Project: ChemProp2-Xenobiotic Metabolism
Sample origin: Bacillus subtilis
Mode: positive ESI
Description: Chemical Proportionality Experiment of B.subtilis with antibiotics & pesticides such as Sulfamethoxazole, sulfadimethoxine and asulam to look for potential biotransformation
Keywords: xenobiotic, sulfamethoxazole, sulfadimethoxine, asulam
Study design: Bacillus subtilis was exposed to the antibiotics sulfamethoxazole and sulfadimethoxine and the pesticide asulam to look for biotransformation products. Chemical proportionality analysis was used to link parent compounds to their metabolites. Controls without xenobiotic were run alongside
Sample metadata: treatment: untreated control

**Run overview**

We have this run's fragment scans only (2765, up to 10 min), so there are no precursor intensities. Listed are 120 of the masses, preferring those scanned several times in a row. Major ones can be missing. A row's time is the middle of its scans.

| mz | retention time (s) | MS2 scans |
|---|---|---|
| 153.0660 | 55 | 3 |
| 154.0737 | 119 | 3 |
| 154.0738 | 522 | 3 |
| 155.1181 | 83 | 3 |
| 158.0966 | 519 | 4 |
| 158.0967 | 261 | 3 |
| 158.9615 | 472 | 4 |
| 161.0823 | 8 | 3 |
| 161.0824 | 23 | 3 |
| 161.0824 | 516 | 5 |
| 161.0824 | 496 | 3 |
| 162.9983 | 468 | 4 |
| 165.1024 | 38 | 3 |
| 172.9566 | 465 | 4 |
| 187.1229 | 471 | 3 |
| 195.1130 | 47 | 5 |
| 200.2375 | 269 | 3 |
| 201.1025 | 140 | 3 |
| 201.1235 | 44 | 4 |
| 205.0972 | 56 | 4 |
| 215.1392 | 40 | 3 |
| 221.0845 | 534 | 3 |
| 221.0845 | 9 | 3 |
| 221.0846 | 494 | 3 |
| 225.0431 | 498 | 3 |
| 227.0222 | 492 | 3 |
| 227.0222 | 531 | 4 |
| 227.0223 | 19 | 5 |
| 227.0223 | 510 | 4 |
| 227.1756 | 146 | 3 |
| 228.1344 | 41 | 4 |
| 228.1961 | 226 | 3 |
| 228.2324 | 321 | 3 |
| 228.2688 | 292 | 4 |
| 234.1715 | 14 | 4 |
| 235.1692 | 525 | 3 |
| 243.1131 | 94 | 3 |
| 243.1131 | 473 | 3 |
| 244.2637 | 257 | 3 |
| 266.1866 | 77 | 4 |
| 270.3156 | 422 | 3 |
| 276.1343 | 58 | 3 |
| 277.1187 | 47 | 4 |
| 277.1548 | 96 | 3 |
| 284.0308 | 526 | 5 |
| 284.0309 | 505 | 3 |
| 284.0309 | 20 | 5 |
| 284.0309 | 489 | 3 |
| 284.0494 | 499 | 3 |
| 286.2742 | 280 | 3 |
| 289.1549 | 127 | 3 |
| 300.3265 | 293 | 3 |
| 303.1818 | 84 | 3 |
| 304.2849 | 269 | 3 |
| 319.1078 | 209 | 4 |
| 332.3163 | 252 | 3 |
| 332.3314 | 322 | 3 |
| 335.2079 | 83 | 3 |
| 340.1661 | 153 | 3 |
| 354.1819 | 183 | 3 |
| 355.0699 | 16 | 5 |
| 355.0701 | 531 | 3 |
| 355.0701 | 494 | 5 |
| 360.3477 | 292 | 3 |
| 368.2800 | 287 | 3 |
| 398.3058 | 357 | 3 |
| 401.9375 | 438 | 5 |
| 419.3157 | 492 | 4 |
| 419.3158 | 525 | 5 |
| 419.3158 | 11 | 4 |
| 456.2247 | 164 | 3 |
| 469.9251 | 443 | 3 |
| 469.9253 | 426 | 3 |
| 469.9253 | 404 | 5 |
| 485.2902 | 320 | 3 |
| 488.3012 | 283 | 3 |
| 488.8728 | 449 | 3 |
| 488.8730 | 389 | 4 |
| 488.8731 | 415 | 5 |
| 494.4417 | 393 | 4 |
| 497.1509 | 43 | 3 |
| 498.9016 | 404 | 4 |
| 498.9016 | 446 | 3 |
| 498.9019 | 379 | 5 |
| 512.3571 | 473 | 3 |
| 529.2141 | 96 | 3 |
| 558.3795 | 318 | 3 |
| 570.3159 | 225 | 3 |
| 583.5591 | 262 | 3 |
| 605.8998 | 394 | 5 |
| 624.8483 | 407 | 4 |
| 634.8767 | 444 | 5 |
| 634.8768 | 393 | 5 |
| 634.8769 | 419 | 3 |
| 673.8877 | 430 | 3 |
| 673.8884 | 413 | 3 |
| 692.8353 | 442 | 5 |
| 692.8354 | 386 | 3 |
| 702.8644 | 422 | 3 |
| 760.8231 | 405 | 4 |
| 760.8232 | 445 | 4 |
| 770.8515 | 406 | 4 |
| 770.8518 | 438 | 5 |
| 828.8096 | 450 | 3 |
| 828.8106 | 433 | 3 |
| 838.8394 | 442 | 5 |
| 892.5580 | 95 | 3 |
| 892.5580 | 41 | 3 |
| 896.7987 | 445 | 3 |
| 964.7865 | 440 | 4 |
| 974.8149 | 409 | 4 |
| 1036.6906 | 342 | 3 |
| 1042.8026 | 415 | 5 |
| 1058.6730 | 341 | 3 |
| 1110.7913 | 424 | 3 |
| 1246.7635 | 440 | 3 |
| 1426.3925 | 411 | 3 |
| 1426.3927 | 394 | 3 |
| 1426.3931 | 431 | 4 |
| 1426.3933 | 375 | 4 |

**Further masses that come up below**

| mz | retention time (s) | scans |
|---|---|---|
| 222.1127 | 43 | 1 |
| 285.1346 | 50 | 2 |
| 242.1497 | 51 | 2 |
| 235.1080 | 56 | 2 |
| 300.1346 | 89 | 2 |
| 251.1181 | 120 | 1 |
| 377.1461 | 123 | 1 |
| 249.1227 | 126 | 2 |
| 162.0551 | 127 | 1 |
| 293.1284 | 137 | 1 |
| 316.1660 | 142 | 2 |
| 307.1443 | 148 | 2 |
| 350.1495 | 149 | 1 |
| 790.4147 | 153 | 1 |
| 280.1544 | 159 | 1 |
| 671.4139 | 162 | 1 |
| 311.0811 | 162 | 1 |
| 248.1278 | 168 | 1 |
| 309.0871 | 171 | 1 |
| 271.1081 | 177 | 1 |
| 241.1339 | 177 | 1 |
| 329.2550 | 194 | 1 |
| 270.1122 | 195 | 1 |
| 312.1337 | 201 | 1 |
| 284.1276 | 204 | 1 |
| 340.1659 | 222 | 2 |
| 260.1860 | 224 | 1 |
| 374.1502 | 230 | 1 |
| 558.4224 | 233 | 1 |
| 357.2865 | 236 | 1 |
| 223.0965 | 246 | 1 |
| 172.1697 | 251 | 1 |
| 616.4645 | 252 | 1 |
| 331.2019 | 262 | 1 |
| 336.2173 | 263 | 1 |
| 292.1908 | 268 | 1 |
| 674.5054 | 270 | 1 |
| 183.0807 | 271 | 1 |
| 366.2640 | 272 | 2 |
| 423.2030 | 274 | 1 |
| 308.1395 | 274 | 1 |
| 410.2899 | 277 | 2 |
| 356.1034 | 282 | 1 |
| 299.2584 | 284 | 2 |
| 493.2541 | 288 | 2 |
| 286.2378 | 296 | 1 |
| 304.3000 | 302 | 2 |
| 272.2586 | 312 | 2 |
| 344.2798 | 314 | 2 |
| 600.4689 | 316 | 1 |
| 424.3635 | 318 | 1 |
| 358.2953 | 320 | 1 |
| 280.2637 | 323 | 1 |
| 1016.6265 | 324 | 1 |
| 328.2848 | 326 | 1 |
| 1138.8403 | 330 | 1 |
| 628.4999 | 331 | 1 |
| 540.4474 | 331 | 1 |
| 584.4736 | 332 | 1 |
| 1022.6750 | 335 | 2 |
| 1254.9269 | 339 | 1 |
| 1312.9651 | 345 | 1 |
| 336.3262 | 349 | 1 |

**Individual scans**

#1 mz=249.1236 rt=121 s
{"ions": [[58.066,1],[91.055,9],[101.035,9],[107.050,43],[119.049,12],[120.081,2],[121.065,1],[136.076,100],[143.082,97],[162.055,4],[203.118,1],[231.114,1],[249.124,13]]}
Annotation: Tentatively 5-[(4-hydroxyphenyl)methyl]-3-propylimidazolidine-2,4-dione, CCCN1C(=O)NC(Cc2ccc(O)cc2)C1=O (C13H16N2O3, [M+H]+).
Fragment ions:
- 249.124 C13H17N2O3+ (precursor)
- 143.082 C6H11N2O2+
- 136.076 C8H10NO+
- 119.049 C8H7O+
- 107.050 C7H7O+
- 101.035 C3H5N2O2+
- 91.055 C7H7+
Structure candidates for C13H16N2O3 [M+H]+, most likely first:
- 5-[(4-hydroxyphenyl)methyl]-3-propylimidazolidine-2,4-dione, CCCN1C(=O)NC(Cc2ccc(O)cc2)C1=O: 0.68
- none of these: 0.32

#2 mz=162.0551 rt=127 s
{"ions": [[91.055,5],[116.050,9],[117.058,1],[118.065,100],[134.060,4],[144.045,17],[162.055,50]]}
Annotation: [M+H]+, C9H7NO2, O=C(O)c1c[nH]c2ccccc12, Indole-3-carboxylic acid [level 2].
Fragment ions:
- 162.055 C9H8NO2+ (precursor)
- 144.045 C9H6NO+ (loss of H2O)
- 134.060 C8H8NO+ (loss of CO)
- 118.065 C8H8N+ (loss of CO2)
- 116.050 C8H6N+ (loss of CH2O2)
- 91.055 C7H7+ (loss of C2HNO2)

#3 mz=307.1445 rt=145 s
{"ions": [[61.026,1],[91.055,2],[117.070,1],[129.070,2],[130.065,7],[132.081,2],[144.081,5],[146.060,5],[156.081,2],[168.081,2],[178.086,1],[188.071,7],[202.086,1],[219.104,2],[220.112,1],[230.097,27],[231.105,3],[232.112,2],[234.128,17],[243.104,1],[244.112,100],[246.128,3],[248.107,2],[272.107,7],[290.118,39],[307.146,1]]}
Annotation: Likely O=C(O)C1Cc2c([nH]c3ccccc23)C(Cc2ccccc2)N1 (C19H18N2O2, [M+H]+).
Fragment ions:
- 307.146 C19H19N2O2+ (precursor)
- 290.118 C19H16NO2+ (loss of NH3)
- 272.107 C19H14NO+ (loss of H2O + NH3)
- 244.112 C18H14N+ (loss of CH5NO2)
- 234.128 C17H16N+ (loss of C2H3NO2)
- 230.097 C17H12N+ (loss of C2H7NO2)
- 188.071 C11H10NO2+
- 146.060 C9H8NO+
- 144.081 C10H10N+
- 130.065 C9H8N+ indolylmethyl (quinolinium)
Structure candidates for C19H18N2O2 [M+H]+, most likely first:
- O=C(O)C1Cc2c([nH]c3ccccc23)C(Cc2ccccc2)N1: 0.70
- none of these: 0.30

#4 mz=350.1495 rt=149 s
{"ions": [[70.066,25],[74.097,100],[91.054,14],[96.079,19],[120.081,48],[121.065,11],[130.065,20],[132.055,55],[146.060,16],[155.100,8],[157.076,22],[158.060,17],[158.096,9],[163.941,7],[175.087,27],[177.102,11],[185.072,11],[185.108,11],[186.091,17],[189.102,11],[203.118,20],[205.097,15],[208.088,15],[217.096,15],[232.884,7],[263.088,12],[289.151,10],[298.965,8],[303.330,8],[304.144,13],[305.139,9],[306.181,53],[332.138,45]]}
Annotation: Tentatively O=C1NC(Cc2ccccc2)C(=O)N2C1CC1(O)c3ccccc3NC21 or a related isomer (C20H19N3O3, [M+H]+).
Fragment ions:
- 208.088 C13H10N3+
- 205.097 C11H13N2O2+
- 203.118 C12H15N2O+
- 189.102 C11H13N2O+
- 186.091 C12H12NO+
- 185.108 C12H13N2+
- 185.072 C11H9N2O+
- 177.102 C10H13N2O+
- 175.087 C10H11N2O+
- 158.096 C11H12N+
- 158.060 C10H8NO+
- 157.076 C10H9N2+
- 146.060 C9H8NO+
- 132.055 C7H6N3+
- 130.065 C9H8N+
- 121.065 C8H9O+
- 120.081 C8H10N+
- 91.054 C7H7+
- 74.097 C4H12N+
- 70.066 C4H8N+

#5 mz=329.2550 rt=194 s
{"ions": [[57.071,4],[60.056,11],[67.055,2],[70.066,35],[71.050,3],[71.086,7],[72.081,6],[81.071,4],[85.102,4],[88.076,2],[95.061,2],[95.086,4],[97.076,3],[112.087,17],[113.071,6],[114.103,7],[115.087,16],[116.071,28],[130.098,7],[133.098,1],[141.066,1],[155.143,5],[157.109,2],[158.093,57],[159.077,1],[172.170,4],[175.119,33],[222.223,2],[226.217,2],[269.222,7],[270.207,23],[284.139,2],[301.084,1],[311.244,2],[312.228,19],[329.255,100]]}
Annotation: Neutral formula C16H32N4O3 ([M+H]+); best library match C10:0 N-Acyl Arginine, SMILES CCCCCCCCCC(=O)NC(CCCN=C(N)N)C(=O)O.
Fragment ions:
- 329.255 C16H33N4O3+ (precursor)
- 312.228 C16H30N3O3+ (loss of NH3)
- 311.244 C16H31N4O2+ (loss of H2O)
- 270.207 C15H28NO3+ from *CCCC(NC(=O)CCCCCCCCC)C(=O)O
- 269.222 C15H29N2O2+ (loss of CH4N2O)
- 226.217 C14H28NO+
- 175.119 C6H15N4O2+ from *NC(CCCN=C(N)N)C(=O)O
- 172.170 C10H22NO+ from *NC(=O)CCCCCCCCC
- 159.077 C6H11N2O3+
- 158.093 C6H12N3O2+ from *C(CCCN=C(N)N)C(=O)O
- 157.109 C6H13N4O+
- 155.143 C10H19O+ from *C(=O)CCCCCCCCC
- 141.066 C6H9N2O2+
- 130.098 C5H12N3O+
- 116.071 C5H10NO2+
- 115.087 C5H11N2O+
- 114.103 C5H12N3+
- 113.071 C5H9N2O+
- 112.087 C5H10N3+
- 97.076 C5H9N2+
- 95.086 C7H11+
- 95.061 C5H7N2+
- 88.076 C4H10NO+
- 85.102 C6H13+ from *CCCCCC
- 81.071 C6H9+
- 72.081 C4H10N+
- 71.086 C5H11+ from *CCCCC
- 71.050 C4H7O+
- 70.066 C4H8N+
- 57.071 C4H9+ from *CCCC

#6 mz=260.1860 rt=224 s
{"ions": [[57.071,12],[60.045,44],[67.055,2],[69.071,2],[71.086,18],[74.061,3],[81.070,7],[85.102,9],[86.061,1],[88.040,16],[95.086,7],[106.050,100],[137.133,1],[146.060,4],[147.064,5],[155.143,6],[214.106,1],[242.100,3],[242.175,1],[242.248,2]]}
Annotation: [M+H]+ of Ser-C10:0 (C13H25NO4); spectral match. C(CCC)CCCCCC(=O)NC(CO)C(=O)O.
Fragment ions:
- 242.175 C13H24NO3+ (loss of H2O)
- 155.143 C10H19O+ from *C(=O)CCCCCCCCC
- 137.133 C10H17+
- 106.050 C3H8NO3+
- 95.086 C7H11+
- 88.040 C3H6NO2+
- 85.102 C6H13+ from *CCCCCC
- 81.070 C6H9+
- 71.086 C5H11+ from *CCCCC
- 69.071 C5H9+
- 67.055 C5H7+
- 60.045 C2H6NO+
- 57.071 C4H9+ from *CCCC

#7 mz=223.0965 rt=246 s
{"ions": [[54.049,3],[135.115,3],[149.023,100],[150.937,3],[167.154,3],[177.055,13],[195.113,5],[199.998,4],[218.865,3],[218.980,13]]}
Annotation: Tentatively Diethyl phthalate, CCOC(=O)c1ccccc1C(=O)OCC (C12H14O4, [M+H]+).
Fragment ions:
- 177.055 C10H9O3+ (loss of C2H6O)
- 149.023 C8H5O3+ (loss of C4H10O)
Structure candidates for C12H14O4 [M+H]+, most likely first:
- Diethyl phthalate, CCOC(=O)c1ccccc1C(=O)OCC: 0.53
- Monobutyl phthalate, CCCCOC(=O)c1ccccc1C(=O)O: 0.06
- none of these: 0.41

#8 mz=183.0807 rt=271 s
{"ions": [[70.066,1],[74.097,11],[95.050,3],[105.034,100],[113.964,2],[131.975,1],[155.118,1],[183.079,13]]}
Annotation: Best structure, with high confidence: Benzophenone, O=C(c1ccccc1)c1ccccc1 (C13H10O, [M+H]+).
Fragment ions:
- 183.079 C13H11O+ (precursor)
- 105.034 C7H5O+ benzoyl
Structure candidates for C13H10O [M+H]+, most likely first:
- Benzophenone, O=C(c1ccccc1)c1ccccc1: 0.96
- none of these: 0.04

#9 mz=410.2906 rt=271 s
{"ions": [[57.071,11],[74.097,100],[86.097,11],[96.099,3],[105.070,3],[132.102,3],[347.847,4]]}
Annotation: Tentatively the lipid FA 19:2 amide of aspartic acid (C23H39NO5, [M+H]+).
Fragment ions:
- 86.097 C5H12N+
- 74.097 C4H12N+
- 57.071 C4H9+

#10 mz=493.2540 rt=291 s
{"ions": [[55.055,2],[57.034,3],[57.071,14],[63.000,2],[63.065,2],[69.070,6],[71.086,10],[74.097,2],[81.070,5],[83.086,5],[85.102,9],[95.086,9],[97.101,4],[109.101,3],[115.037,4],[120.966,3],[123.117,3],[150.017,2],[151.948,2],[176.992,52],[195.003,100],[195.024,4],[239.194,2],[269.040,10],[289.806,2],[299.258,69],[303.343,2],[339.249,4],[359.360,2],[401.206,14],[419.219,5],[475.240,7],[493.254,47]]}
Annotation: Lipid LPG 15:0 (C21H43O9P, [M+Na]+); chains and positions are not fixed.
Fragment ions:
- 493.254 C21H43NaO9P+ (precursor)
- 299.258 C18H35O3+
- 269.040 C6H15NaO8P+
- 195.003 C3H9NaO6P+
- 176.992 C3H7NaO5P+
- 95.086 C7H11+
- 85.102 C6H13+
- 83.086 C6H11+
- 81.070 C6H9+
- 71.086 C5H11+
- 69.070 C5H9+
- 57.071 C4H9+

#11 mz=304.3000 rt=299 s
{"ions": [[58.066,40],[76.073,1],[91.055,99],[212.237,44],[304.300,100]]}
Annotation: [M]+ of C21H38N: Benzododecinium, CCCCCCCCCCCC[N+](C)(C)Cc1ccccc1, or an isomer much like it. Class: Benzene and substituted derivatives.
Fragment ions:
- 304.300 C21H38N+ (precursor)
- 212.237 C14H30N+ (loss of C7H8)
- 91.055 C7H7+
- 58.066 C3H8N+

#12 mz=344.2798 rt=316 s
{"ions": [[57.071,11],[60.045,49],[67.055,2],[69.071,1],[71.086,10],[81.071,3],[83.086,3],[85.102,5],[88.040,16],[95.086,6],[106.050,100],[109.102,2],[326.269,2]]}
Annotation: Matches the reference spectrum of Ser-C16:0. Formula C19H37NO4, ion [M+H]+, structure CCCCCCCCCCCCCCCC(=O)NC(CO)C(=O)O. Chain, branch and double-bond positions are not determined.
Fragment ions:
- 109.102 C8H13+
- 106.050 C3H8NO3+
- 95.086 C7H11+
- 88.040 C3H6NO2+
- 85.102 C6H13+
- 83.086 C6H11+
- 81.071 C6H9+
- 71.086 C5H11+
- 69.071 C5H9+
- 67.055 C5H7+
- 60.045 C2H6NO+
- 57.071 C4H9+

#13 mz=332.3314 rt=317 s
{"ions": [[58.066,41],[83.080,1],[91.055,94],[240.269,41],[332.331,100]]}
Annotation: [M]+ of C23H42N: Benzyl-dimethyl-tetradecylammonium, CCCCCCCCCCCCCC[N+](C)(C)Cc1ccccc1, or an isomer much like it. Class: Benzene and substituted derivatives.
Fragment ions:
- 332.331 C23H42N+ (precursor)
- 240.269 C16H34N+ (loss of C7H8)
- 91.055 C7H7+
- 58.066 C3H8N+

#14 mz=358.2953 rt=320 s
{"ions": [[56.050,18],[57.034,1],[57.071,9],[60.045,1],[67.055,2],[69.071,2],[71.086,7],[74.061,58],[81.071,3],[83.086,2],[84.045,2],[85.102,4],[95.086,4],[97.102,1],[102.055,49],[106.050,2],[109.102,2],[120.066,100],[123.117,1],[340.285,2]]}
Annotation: Level 2: Thr-C16:0 | C20H39NO4 | [M+H]+ | CCCCCCCCCCCCCCCC(=O)NC(C(=O)O)C(C)O Could also be CCCCCCCCCCCCCCCC(=O)NC(CCO)C(=O)O.
Fragment ions:
- 340.285 C20H38NO3+ (loss of H2O)
- 123.117 C9H15+
- 120.066 C4H10NO3+
- 109.102 C8H13+
- 102.055 C4H8NO2+
- 97.102 C7H13+
- 95.086 C7H11+
- 85.102 C6H13+
- 84.045 C4H6NO+
- 83.086 C6H11+
- 81.071 C6H9+
- 74.061 C3H8NO+
- 71.086 C5H11+
- 69.071 C5H9+
- 67.055 C5H7+
- 57.071 C4H9+
- 56.050 C3H6N+

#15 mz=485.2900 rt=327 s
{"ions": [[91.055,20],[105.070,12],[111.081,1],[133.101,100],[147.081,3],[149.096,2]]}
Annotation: C29H40O6, [M+H]+: CCCc1ccc(C2OC(C(O)CO)C3OC(c4ccc(CCC)cc4)OC(CCC)C3O2)cc1 or an isomer (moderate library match).
Fragment ions:
- 149.096 C10H13O+
- 147.081 C10H11O+
- 133.101 C10H13+
- 111.081 C7H11O+
- 105.070 C8H9+
- 91.055 C7H7+

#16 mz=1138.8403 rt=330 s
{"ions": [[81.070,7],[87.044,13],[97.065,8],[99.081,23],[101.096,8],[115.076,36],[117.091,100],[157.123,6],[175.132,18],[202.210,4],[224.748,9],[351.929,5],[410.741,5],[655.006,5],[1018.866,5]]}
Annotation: Tentatively CC(O)COC(C)COC(C)COC(C)COC(C)COC(C)COC(C)COC(C)COC(C)COC(C)COC(C)COC(C)COC(C)COC(C)COC(C)COC(C)COC(C)COC(C)COC(C)CO (C57H116O20, [M+NH4]+).
Fragment ions:
- 175.132 C9H19O3+
- 157.123 C9H17O2+
- 117.091 C6H13O2+
- 115.076 C6H11O2+
- 101.096 C6H13O+
- 99.081 C6H11O+
- 97.065 C6H9O+
- 87.044 C4H7O2+
- 81.070 C6H9+
Structure candidates for C57H116O20 [M+NH4]+, most likely first:
- CC(O)COC(C)COC(C)COC(C)COC(C)COC(C)COC(C)COC(C)COC(C)COC(C)COC(C)COC(C)COC(C)COC(C)COC(C)COC(C)COC(C)COC(C)COC(C)CO: 0.59
- none of these: 0.41

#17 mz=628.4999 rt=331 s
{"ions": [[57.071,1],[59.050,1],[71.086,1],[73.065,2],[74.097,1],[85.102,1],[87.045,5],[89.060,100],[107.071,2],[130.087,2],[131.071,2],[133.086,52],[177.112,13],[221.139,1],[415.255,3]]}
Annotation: Tentatively CCCCCCCCCCCCCCOCCOCCOCCOCCOCCOCCOCCOCCOCCO or a related isomer (C32H66O10, [M+NH4]+). Class: Organooxygen compounds.
Fragment ions:
- 177.112 C8H17O4+
- 133.086 C6H13O3+
- 89.060 C4H9O2+
- 87.045 C4H7O2+

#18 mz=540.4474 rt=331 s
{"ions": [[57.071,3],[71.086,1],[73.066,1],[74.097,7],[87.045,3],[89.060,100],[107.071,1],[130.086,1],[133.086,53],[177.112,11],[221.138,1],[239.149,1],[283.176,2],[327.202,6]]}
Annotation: Tentatively CCCCCCCCCCCCCCOCCOCCOCCOCCOCCOCCOCCO or a related isomer (C28H58O8, [M+NH4]+).
Fragment ions:
- 327.202 C14H31O8+

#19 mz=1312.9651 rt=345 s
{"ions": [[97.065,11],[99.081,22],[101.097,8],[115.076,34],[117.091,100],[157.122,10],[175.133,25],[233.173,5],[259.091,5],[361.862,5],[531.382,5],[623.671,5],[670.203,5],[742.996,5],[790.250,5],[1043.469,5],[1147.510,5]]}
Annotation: Tentatively CC(O)COC(C)COC(C)COC(C)COC(C)COC(C)COC(C)COC(C)COC(C)COC(C)COC(C)COC(C)COC(C)COC(C)COC(C)COC(C)COC(C)COC(C)COC(C)COC(C)COC(C)COC(C)CO (C66H134O23, [M+NH4]+).
Fragment ions:
- 175.133 C9H19O3+
- 157.122 C9H17O2+
- 117.091 C6H13O2+
- 115.076 C6H11O2+
- 101.097 C6H13O+
- 99.081 C6H11O+
- 97.065 C6H9O+
Structure candidates for C66H134O23 [M+NH4]+, most likely first:
- CC(O)COC(C)COC(C)COC(C)COC(C)COC(C)COC(C)COC(C)COC(C)COC(C)COC(C)COC(C)COC(C)COC(C)COC(C)COC(C)COC(C)COC(C)COC(C)COC(C)COC(C)COC(C)CO: 0.61
- none of these: 0.39

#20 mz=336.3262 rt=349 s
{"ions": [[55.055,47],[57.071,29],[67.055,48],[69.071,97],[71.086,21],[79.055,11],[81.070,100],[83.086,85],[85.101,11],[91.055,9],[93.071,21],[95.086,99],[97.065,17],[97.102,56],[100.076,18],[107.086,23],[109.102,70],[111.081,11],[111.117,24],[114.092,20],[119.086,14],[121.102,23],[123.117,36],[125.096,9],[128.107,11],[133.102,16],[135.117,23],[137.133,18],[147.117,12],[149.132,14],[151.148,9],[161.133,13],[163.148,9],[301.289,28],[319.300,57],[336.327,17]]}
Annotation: Tentatively the lipid FA 22:2 amide (C22H41NO, [M+H]+).
Fragment ions:
- 336.327 C22H42NO+ (precursor)
- 319.300 C22H39O+ (loss of NH3)
- 301.289 C22H37+ (loss of H2O + NH3)
- 163.148 C12H19+
- 161.133 C12H17+
- 151.148 C11H19+
- 147.117 C11H15+
- 137.133 C10H17+
- 135.117 C10H15+
- 133.102 C10H13+
- 128.107 C7H14NO+
- 125.096 C8H13O+
- 123.117 C9H15+
- 121.102 C9H13+
- 119.086 C9H11+
- 114.092 C6H12NO+
- 111.117 C8H15+
- 111.081 C7H11O+
- 109.102 C8H13+
- 107.086 C8H11+
- 100.076 C5H10NO+
- 97.102 C7H13+
- 97.065 C6H9O+
- 95.086 C7H11+
- 93.071 C7H9+
- 91.055 C7H7+
- 85.101 C6H13+
- 83.086 C6H11+
- 81.070 C6H9+
- 79.055 C6H7+
- 71.086 C5H11+
- 69.071 C5H9+
- 67.055 C5H7+
- 57.071 C4H9+
- 55.055 C4H7+

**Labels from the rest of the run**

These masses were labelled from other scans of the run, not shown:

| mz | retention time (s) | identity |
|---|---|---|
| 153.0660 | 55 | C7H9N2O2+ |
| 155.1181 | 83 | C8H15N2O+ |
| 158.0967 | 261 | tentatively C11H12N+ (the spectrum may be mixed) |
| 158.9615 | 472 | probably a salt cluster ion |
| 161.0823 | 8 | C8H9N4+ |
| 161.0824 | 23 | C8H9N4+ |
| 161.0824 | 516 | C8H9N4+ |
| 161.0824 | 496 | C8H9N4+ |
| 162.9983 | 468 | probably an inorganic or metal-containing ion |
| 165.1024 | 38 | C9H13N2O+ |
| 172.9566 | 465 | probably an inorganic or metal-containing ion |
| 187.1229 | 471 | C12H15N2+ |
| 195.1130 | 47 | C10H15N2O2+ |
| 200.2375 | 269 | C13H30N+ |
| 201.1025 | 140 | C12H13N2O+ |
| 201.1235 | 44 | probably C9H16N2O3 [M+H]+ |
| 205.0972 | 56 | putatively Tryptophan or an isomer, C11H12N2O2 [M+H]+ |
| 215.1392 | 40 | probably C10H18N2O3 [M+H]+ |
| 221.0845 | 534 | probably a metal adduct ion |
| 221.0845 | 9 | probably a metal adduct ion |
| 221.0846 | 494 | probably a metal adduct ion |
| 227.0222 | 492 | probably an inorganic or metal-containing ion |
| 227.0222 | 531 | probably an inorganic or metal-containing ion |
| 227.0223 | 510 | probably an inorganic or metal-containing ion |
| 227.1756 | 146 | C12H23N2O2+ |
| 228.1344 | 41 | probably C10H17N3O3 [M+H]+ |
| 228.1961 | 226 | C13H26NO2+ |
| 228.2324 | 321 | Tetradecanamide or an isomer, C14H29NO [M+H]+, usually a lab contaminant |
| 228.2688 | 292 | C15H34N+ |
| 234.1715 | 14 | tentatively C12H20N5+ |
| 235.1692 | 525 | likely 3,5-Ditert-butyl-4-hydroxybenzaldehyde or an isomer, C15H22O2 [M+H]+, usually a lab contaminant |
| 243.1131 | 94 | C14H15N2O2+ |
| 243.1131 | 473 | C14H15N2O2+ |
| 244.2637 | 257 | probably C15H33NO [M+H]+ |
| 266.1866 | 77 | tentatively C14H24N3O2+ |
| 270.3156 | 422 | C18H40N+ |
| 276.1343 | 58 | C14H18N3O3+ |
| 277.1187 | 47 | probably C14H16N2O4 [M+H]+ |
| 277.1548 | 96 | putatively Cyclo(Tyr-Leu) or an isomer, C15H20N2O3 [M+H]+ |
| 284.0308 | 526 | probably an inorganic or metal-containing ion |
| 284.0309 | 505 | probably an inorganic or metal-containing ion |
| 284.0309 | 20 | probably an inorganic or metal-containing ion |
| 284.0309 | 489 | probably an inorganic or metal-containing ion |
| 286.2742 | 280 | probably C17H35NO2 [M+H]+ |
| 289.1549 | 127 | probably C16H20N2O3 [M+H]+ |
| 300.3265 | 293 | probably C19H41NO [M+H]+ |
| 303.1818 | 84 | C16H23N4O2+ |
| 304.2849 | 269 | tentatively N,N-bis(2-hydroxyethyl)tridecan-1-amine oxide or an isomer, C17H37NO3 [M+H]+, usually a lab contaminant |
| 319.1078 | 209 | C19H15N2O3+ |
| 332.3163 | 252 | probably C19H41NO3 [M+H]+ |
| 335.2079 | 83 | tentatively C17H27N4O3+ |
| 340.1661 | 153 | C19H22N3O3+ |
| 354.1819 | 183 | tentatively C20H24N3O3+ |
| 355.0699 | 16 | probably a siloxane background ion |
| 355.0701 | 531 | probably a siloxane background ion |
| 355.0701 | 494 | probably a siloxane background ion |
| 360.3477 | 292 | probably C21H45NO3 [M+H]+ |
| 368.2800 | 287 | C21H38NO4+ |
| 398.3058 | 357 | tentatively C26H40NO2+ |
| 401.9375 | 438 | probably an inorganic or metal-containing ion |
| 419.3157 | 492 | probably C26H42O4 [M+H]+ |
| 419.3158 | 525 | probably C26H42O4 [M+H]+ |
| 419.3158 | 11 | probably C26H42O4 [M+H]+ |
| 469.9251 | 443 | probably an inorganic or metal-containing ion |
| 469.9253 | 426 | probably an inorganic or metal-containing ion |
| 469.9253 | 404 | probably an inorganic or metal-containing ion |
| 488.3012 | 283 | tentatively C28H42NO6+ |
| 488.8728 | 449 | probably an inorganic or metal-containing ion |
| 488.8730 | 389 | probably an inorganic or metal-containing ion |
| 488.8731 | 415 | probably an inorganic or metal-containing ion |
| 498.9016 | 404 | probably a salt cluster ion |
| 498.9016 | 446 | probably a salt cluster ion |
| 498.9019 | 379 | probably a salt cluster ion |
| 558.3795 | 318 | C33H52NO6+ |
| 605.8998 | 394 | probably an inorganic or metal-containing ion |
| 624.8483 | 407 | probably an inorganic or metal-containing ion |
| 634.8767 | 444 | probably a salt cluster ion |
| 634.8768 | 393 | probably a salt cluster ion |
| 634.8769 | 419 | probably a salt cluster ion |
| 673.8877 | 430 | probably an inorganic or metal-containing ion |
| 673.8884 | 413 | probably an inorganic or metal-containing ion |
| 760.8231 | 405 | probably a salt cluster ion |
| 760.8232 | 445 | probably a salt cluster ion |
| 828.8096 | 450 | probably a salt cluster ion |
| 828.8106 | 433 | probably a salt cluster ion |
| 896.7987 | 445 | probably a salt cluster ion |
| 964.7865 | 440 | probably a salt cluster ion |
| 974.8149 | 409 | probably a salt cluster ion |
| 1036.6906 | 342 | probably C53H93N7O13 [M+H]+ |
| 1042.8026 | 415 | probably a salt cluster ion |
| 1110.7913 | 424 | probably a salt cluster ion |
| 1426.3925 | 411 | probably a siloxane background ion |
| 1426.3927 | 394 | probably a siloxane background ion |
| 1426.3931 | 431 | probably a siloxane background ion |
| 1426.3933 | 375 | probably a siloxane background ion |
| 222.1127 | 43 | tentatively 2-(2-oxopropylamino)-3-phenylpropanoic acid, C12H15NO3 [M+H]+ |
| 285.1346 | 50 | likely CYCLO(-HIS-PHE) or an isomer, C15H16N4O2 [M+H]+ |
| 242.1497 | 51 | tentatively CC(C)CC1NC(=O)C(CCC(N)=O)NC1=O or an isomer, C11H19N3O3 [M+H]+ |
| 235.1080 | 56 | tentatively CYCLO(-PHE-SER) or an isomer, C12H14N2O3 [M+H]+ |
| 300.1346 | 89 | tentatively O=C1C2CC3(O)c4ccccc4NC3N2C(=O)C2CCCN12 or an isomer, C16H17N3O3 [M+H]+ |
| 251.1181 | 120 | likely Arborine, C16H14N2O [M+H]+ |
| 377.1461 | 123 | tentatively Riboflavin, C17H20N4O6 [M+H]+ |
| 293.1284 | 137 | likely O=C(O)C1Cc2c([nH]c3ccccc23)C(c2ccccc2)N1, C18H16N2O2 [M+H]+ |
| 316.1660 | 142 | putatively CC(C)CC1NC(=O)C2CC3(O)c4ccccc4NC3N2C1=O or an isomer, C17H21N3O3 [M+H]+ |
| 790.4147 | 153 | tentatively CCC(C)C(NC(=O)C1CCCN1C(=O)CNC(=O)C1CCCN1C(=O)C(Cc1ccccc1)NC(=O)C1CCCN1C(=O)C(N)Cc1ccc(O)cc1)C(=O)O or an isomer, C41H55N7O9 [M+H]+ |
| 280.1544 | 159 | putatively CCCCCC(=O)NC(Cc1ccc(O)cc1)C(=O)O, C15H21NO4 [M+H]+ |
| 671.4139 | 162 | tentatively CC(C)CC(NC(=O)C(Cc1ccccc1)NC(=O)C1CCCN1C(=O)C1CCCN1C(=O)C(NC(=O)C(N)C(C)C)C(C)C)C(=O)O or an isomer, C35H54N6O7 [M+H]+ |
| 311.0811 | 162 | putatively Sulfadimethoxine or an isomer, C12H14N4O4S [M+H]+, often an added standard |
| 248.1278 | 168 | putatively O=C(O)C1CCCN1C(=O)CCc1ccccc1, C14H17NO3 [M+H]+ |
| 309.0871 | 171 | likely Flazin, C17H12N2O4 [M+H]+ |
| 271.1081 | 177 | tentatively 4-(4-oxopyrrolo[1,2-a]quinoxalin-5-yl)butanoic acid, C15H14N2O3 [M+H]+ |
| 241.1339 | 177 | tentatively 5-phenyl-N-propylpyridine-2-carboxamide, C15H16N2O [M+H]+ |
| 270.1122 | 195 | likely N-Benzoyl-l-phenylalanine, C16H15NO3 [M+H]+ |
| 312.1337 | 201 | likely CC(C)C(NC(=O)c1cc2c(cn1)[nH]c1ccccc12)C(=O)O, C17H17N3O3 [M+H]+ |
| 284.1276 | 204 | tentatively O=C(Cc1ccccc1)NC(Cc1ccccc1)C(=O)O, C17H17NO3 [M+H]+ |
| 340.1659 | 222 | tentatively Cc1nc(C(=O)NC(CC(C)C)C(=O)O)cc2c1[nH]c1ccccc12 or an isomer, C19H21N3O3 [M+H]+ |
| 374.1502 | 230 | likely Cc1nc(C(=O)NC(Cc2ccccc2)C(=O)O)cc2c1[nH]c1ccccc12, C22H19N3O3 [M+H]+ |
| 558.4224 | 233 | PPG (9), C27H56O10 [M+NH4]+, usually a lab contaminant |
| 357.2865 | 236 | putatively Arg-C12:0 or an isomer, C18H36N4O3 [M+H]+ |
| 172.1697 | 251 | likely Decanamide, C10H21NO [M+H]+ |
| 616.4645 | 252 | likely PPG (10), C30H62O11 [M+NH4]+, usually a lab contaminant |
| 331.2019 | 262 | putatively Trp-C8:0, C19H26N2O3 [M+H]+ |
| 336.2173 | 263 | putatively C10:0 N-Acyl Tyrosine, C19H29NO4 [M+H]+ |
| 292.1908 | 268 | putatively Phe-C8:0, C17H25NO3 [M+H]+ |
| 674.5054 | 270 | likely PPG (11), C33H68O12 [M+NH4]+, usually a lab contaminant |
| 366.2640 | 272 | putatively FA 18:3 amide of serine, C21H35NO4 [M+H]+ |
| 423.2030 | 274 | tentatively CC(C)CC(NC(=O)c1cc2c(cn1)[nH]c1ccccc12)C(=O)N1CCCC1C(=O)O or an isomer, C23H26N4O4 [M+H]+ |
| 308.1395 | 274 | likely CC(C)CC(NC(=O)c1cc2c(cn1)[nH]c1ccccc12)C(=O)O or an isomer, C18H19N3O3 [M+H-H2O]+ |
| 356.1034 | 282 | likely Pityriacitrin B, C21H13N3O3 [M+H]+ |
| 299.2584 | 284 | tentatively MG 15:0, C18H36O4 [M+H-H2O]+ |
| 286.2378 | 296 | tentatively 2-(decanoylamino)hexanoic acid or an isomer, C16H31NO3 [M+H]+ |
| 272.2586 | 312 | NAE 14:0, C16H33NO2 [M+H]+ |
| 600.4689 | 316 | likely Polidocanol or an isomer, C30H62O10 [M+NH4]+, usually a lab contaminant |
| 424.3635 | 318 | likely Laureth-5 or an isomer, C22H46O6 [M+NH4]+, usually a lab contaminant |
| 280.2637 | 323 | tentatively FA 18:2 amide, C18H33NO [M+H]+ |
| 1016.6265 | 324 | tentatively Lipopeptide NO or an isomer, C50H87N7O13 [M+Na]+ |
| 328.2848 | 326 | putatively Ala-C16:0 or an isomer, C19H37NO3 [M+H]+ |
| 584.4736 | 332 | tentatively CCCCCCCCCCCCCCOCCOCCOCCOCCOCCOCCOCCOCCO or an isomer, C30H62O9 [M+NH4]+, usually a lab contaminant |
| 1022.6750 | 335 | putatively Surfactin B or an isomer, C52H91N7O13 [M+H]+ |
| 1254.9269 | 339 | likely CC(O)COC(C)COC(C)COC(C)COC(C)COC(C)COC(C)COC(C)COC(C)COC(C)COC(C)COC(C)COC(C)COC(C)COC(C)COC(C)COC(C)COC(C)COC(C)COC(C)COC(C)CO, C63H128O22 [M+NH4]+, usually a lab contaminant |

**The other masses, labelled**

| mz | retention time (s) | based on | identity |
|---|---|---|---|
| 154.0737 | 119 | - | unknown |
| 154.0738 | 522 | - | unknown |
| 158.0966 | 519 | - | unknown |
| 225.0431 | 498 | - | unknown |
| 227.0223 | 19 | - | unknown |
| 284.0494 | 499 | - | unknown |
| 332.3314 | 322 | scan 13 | Benzyl-dimethyl-tetradecylammonium or an isomer, C23H42N [M]+, usually a lab contaminant |
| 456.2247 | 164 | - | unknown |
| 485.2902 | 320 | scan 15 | tentatively CCCc1ccc(C2OC(C(O)CO)C3OC(c4ccc(CCC)cc4)OC(CCC)C3O2)cc1 or an isomer, C29H40O6 [M+H]+ |
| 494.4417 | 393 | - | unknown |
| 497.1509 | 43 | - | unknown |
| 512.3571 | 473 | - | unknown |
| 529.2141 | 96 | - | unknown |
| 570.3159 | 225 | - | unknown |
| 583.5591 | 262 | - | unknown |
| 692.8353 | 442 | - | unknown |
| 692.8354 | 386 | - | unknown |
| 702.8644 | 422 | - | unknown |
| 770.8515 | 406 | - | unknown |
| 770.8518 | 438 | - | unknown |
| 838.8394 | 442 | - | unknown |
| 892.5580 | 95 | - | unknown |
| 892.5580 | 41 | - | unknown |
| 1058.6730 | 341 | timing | probably [M+Na]+ of the molecule that gives 1036.6906 (C53H93N7O13) |
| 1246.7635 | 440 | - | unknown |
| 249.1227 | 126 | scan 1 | tentatively 5-[(4-hydroxyphenyl)methyl]-3-propylimidazolidine-2,4-dione, C13H16N2O3 [M+H]+ |
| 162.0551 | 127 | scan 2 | putatively Indole-3-carboxylic acid, C9H7NO2 [M+H]+ |
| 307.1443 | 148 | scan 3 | likely O=C(O)C1Cc2c([nH]c3ccccc23)C(Cc2ccccc2)N1, C19H18N2O2 [M+H]+ |
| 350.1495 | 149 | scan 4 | tentatively O=C1NC(Cc2ccccc2)C(=O)N2C1CC1(O)c3ccccc3NC21 or an isomer, C20H19N3O3 [M+H]+ |
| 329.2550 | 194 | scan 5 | putatively C10:0 N-Acyl Arginine, C16H32N4O3 [M+H]+ |
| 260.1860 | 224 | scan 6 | putatively Ser-C10:0, C13H25NO4 [M+H]+ |
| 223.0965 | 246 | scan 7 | tentatively Diethyl phthalate, C12H14O4 [M+H]+, usually a lab contaminant |
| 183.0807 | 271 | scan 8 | Benzophenone, C13H10O [M+H]+, usually a lab contaminant |
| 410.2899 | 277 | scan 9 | tentatively FA 19:2 amide of aspartic acid, C23H39NO5 [M+H]+ |
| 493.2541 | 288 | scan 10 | LPG 15:0, C21H43O9P [M+Na]+ |
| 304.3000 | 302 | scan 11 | Benzododecinium or an isomer, C21H38N [M]+, usually a lab contaminant |
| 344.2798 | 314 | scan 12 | putatively Ser-C16:0 or an isomer, C19H37NO4 [M+H]+ |
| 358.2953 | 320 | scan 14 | putatively Thr-C16:0 or an isomer, C20H39NO4 [M+H]+ |
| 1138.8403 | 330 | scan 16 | tentatively CC(O)COC(C)COC(C)COC(C)COC(C)COC(C)COC(C)COC(C)COC(C)COC(C)COC(C)COC(C)COC(C)COC(C)COC(C)COC(C)COC(C)COC(C)COC(C)CO, C57H116O20 [M+NH4]+, usually a lab contaminant |
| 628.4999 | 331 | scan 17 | tentatively CCCCCCCCCCCCCCOCCOCCOCCOCCOCCOCCOCCOCCOCCO or an isomer, C32H66O10 [M+NH4]+, usually a lab contaminant |
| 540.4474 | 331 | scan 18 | tentatively CCCCCCCCCCCCCCOCCOCCOCCOCCOCCOCCOCCO or an isomer, C28H58O8 [M+NH4]+, usually a lab contaminant |
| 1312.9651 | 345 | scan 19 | tentatively CC(O)COC(C)COC(C)COC(C)COC(C)COC(C)COC(C)COC(C)COC(C)COC(C)COC(C)COC(C)COC(C)COC(C)COC(C)COC(C)COC(C)COC(C)COC(C)COC(C)COC(C)COC(C)CO, C66H134O23 [M+NH4]+, usually a lab contaminant |
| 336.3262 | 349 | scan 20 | tentatively FA 22:2 amide, C22H41NO [M+H]+, usually a lab contaminant |

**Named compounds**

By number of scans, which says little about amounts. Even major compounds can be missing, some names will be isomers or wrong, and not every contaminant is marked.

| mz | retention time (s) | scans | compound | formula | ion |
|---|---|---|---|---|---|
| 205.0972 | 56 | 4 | putatively Tryptophan or an isomer | C11H12N2O2 | [M+H]+ |
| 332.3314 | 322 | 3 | Benzyl-dimethyl-tetradecylammonium or an isomer, usually a lab contaminant | C23H42N | [M]+ |
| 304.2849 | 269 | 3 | tentatively N,N-bis(2-hydroxyethyl)tridecan-1-amine oxide or an isomer, usually a lab contaminant | C17H37NO3 | [M+H]+ |
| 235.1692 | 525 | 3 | likely 3,5-Ditert-butyl-4-hydroxybenzaldehyde or an isomer, usually a lab contaminant | C15H22O2 | [M+H]+ |
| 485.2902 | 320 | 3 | tentatively CCCc1ccc(C2OC(C(O)CO)C3OC(c4ccc(CCC)cc4)OC(CCC)C3O2)cc1 or an isomer | C29H40O6 | [M+H]+ |
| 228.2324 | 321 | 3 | Tetradecanamide or an isomer, usually a lab contaminant | C14H29NO | [M+H]+ |
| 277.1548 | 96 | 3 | putatively Cyclo(Tyr-Leu) or an isomer | C15H20N2O3 | [M+H]+ |
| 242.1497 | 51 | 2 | tentatively CC(C)CC1NC(=O)C(CCC(N)=O)NC1=O or an isomer | C11H19N3O3 | [M+H]+ |
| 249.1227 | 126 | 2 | tentatively 5-[(4-hydroxyphenyl)methyl]-3-propylimidazolidine-2,4-dione | C13H16N2O3 | [M+H]+ |
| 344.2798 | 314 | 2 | putatively Ser-C16:0 or an isomer | C19H37NO4 | [M+H]+ |
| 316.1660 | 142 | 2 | putatively CC(C)CC1NC(=O)C2CC3(O)c4ccccc4NC3N2C1=O or an isomer | C17H21N3O3 | [M+H]+ |
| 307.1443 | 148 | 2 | likely O=C(O)C1Cc2c([nH]c3ccccc23)C(Cc2ccccc2)N1 | C19H18N2O2 | [M+H]+ |
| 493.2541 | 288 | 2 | LPG 15:0 | C21H43O9P | [M+Na]+ |
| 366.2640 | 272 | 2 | putatively FA 18:3 amide of serine | C21H35NO4 | [M+H]+ |
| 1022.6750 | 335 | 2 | putatively Surfactin B or an isomer | C52H91N7O13 | [M+H]+ |
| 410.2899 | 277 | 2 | tentatively FA 19:2 amide of aspartic acid | C23H39NO5 | [M+H]+ |
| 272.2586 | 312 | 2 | NAE 14:0 | C16H33NO2 | [M+H]+ |
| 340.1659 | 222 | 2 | tentatively Cc1nc(C(=O)NC(CC(C)C)C(=O)O)cc2c1[nH]c1ccccc12 or an isomer | C19H21N3O3 | [M+H]+ |
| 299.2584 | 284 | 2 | tentatively MG 15:0 | C18H36O4 | [M+H-H2O]+ |
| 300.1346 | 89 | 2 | tentatively O=C1C2CC3(O)c4ccccc4NC3N2C(=O)C2CCCN12 or an isomer | C16H17N3O3 | [M+H]+ |
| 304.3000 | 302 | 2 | Benzododecinium or an isomer, usually a lab contaminant | C21H38N | [M]+ |
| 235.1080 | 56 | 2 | tentatively CYCLO(-PHE-SER) or an isomer | C12H14N2O3 | [M+H]+ |
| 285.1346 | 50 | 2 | likely CYCLO(-HIS-PHE) or an isomer | C15H16N4O2 | [M+H]+ |
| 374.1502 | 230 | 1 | likely Cc1nc(C(=O)NC(Cc2ccccc2)C(=O)O)cc2c1[nH]c1ccccc12 | C22H19N3O3 | [M+H]+ |
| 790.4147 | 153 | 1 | tentatively CCC(C)C(NC(=O)C1CCCN1C(=O)CNC(=O)C1CCCN1C(=O)C(Cc1ccccc1)NC(=O)C1CCCN1C(=O)C(N)Cc1ccc(O)cc1)C(=O)O or an isomer | C41H55N7O9 | [M+H]+ |
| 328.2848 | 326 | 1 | putatively Ala-C16:0 or an isomer | C19H37NO3 | [M+H]+ |
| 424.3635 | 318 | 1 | likely Laureth-5 or an isomer, usually a lab contaminant | C22H46O6 | [M+NH4]+ |
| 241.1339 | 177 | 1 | tentatively 5-phenyl-N-propylpyridine-2-carboxamide | C15H16N2O | [M+H]+ |
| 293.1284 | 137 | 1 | likely O=C(O)C1Cc2c([nH]c3ccccc23)C(c2ccccc2)N1 | C18H16N2O2 | [M+H]+ |
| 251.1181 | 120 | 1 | likely Arborine | C16H14N2O | [M+H]+ |
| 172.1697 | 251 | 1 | likely Decanamide | C10H21NO | [M+H]+ |
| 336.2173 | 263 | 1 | putatively C10:0 N-Acyl Tyrosine | C19H29NO4 | [M+H]+ |
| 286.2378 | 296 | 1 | tentatively 2-(decanoylamino)hexanoic acid or an isomer | C16H31NO3 | [M+H]+ |
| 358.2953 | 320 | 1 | putatively Thr-C16:0 or an isomer | C20H39NO4 | [M+H]+ |
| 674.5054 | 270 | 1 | likely PPG (11), usually a lab contaminant | C33H68O12 | [M+NH4]+ |
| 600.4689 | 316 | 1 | likely Polidocanol or an isomer, usually a lab contaminant | C30H62O10 | [M+NH4]+ |
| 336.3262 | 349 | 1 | tentatively FA 22:2 amide, usually a lab contaminant | C22H41NO | [M+H]+ |
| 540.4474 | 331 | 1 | tentatively CCCCCCCCCCCCCCOCCOCCOCCOCCOCCOCCOCCO or an isomer, usually a lab contaminant | C28H58O8 | [M+NH4]+ |
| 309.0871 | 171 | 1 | likely Flazin | C17H12N2O4 | [M+H]+ |
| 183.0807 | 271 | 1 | Benzophenone, usually a lab contaminant | C13H10O | [M+H]+ |
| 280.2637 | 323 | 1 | tentatively FA 18:2 amide | C18H33NO | [M+H]+ |
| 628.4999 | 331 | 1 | tentatively CCCCCCCCCCCCCCOCCOCCOCCOCCOCCOCCOCCOCCOCCO or an isomer, usually a lab contaminant | C32H66O10 | [M+NH4]+ |
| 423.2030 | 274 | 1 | tentatively CC(C)CC(NC(=O)c1cc2c(cn1)[nH]c1ccccc12)C(=O)N1CCCC1C(=O)O or an isomer | C23H26N4O4 | [M+H]+ |
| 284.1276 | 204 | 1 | tentatively O=C(Cc1ccccc1)NC(Cc1ccccc1)C(=O)O | C17H17NO3 | [M+H]+ |
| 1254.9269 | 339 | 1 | likely CC(O)COC(C)COC(C)COC(C)COC(C)COC(C)COC(C)COC(C)COC(C)COC(C)COC(C)COC(C)COC(C)COC(C)COC(C)COC(C)COC(C)COC(C)COC(C)COC(C)COC(C)CO, usually a lab contaminant | C63H128O22 | [M+NH4]+ |
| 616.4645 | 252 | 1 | likely PPG (10), usually a lab contaminant | C30H62O11 | [M+NH4]+ |
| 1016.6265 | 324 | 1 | tentatively Lipopeptide NO or an isomer | C50H87N7O13 | [M+Na]+ |
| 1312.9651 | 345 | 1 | tentatively CC(O)COC(C)COC(C)COC(C)COC(C)COC(C)COC(C)COC(C)COC(C)COC(C)COC(C)COC(C)COC(C)COC(C)COC(C)COC(C)COC(C)COC(C)COC(C)COC(C)COC(C)COC(C)CO, usually a lab contaminant | C66H134O23 | [M+NH4]+ |
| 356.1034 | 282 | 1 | likely Pityriacitrin B | C21H13N3O3 | [M+H]+ |
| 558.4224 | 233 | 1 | PPG (9), usually a lab contaminant | C27H56O10 | [M+NH4]+ |
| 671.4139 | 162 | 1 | tentatively CC(C)CC(NC(=O)C(Cc1ccccc1)NC(=O)C1CCCN1C(=O)C1CCCN1C(=O)C(NC(=O)C(N)C(C)C)C(C)C)C(=O)O or an isomer | C35H54N6O7 | [M+H]+ |
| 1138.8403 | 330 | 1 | tentatively CC(O)COC(C)COC(C)COC(C)COC(C)COC(C)COC(C)COC(C)COC(C)COC(C)COC(C)COC(C)COC(C)COC(C)COC(C)COC(C)COC(C)COC(C)COC(C)CO, usually a lab contaminant | C57H116O20 | [M+NH4]+ |
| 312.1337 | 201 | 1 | likely CC(C)C(NC(=O)c1cc2c(cn1)[nH]c1ccccc12)C(=O)O | C17H17N3O3 | [M+H]+ |
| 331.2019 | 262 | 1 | putatively Trp-C8:0 | C19H26N2O3 | [M+H]+ |
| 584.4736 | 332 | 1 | tentatively CCCCCCCCCCCCCCOCCOCCOCCOCCOCCOCCOCCOCCO or an isomer, usually a lab contaminant | C30H62O9 | [M+NH4]+ |
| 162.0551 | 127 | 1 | putatively Indole-3-carboxylic acid | C9H7NO2 | [M+H]+ |
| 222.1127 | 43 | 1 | tentatively 2-(2-oxopropylamino)-3-phenylpropanoic acid | C12H15NO3 | [M+H]+ |
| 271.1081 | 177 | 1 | tentatively 4-(4-oxopyrrolo[1,2-a]quinoxalin-5-yl)butanoic acid | C15H14N2O3 | [M+H]+ |
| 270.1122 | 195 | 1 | likely N-Benzoyl-l-phenylalanine | C16H15NO3 | [M+H]+ |
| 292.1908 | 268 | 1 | putatively Phe-C8:0 | C17H25NO3 | [M+H]+ |
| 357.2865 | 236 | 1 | putatively Arg-C12:0 or an isomer | C18H36N4O3 | [M+H]+ |
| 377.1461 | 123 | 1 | tentatively Riboflavin | C17H20N4O6 | [M+H]+ |
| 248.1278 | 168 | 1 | putatively O=C(O)C1CCCN1C(=O)CCc1ccccc1 | C14H17NO3 | [M+H]+ |
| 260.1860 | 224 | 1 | putatively Ser-C10:0 | C13H25NO4 | [M+H]+ |
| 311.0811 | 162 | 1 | putatively Sulfadimethoxine or an isomer, often an added standard | C12H14N4O4S | [M+H]+ |
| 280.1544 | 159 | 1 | putatively CCCCCC(=O)NC(Cc1ccc(O)cc1)C(=O)O | C15H21NO4 | [M+H]+ |
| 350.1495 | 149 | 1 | tentatively O=C1NC(Cc2ccccc2)C(=O)N2C1CC1(O)c3ccccc3NC21 or an isomer | C20H19N3O3 | [M+H]+ |
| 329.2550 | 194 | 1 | putatively C10:0 N-Acyl Arginine | C16H32N4O3 | [M+H]+ |
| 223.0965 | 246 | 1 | tentatively Diethyl phthalate, usually a lab contaminant | C12H14O4 | [M+H]+ |
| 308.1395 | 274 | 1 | likely CC(C)CC(NC(=O)c1cc2c(cn1)[nH]c1ccccc12)C(=O)O or an isomer | C18H19N3O3 | [M+H-H2O]+ |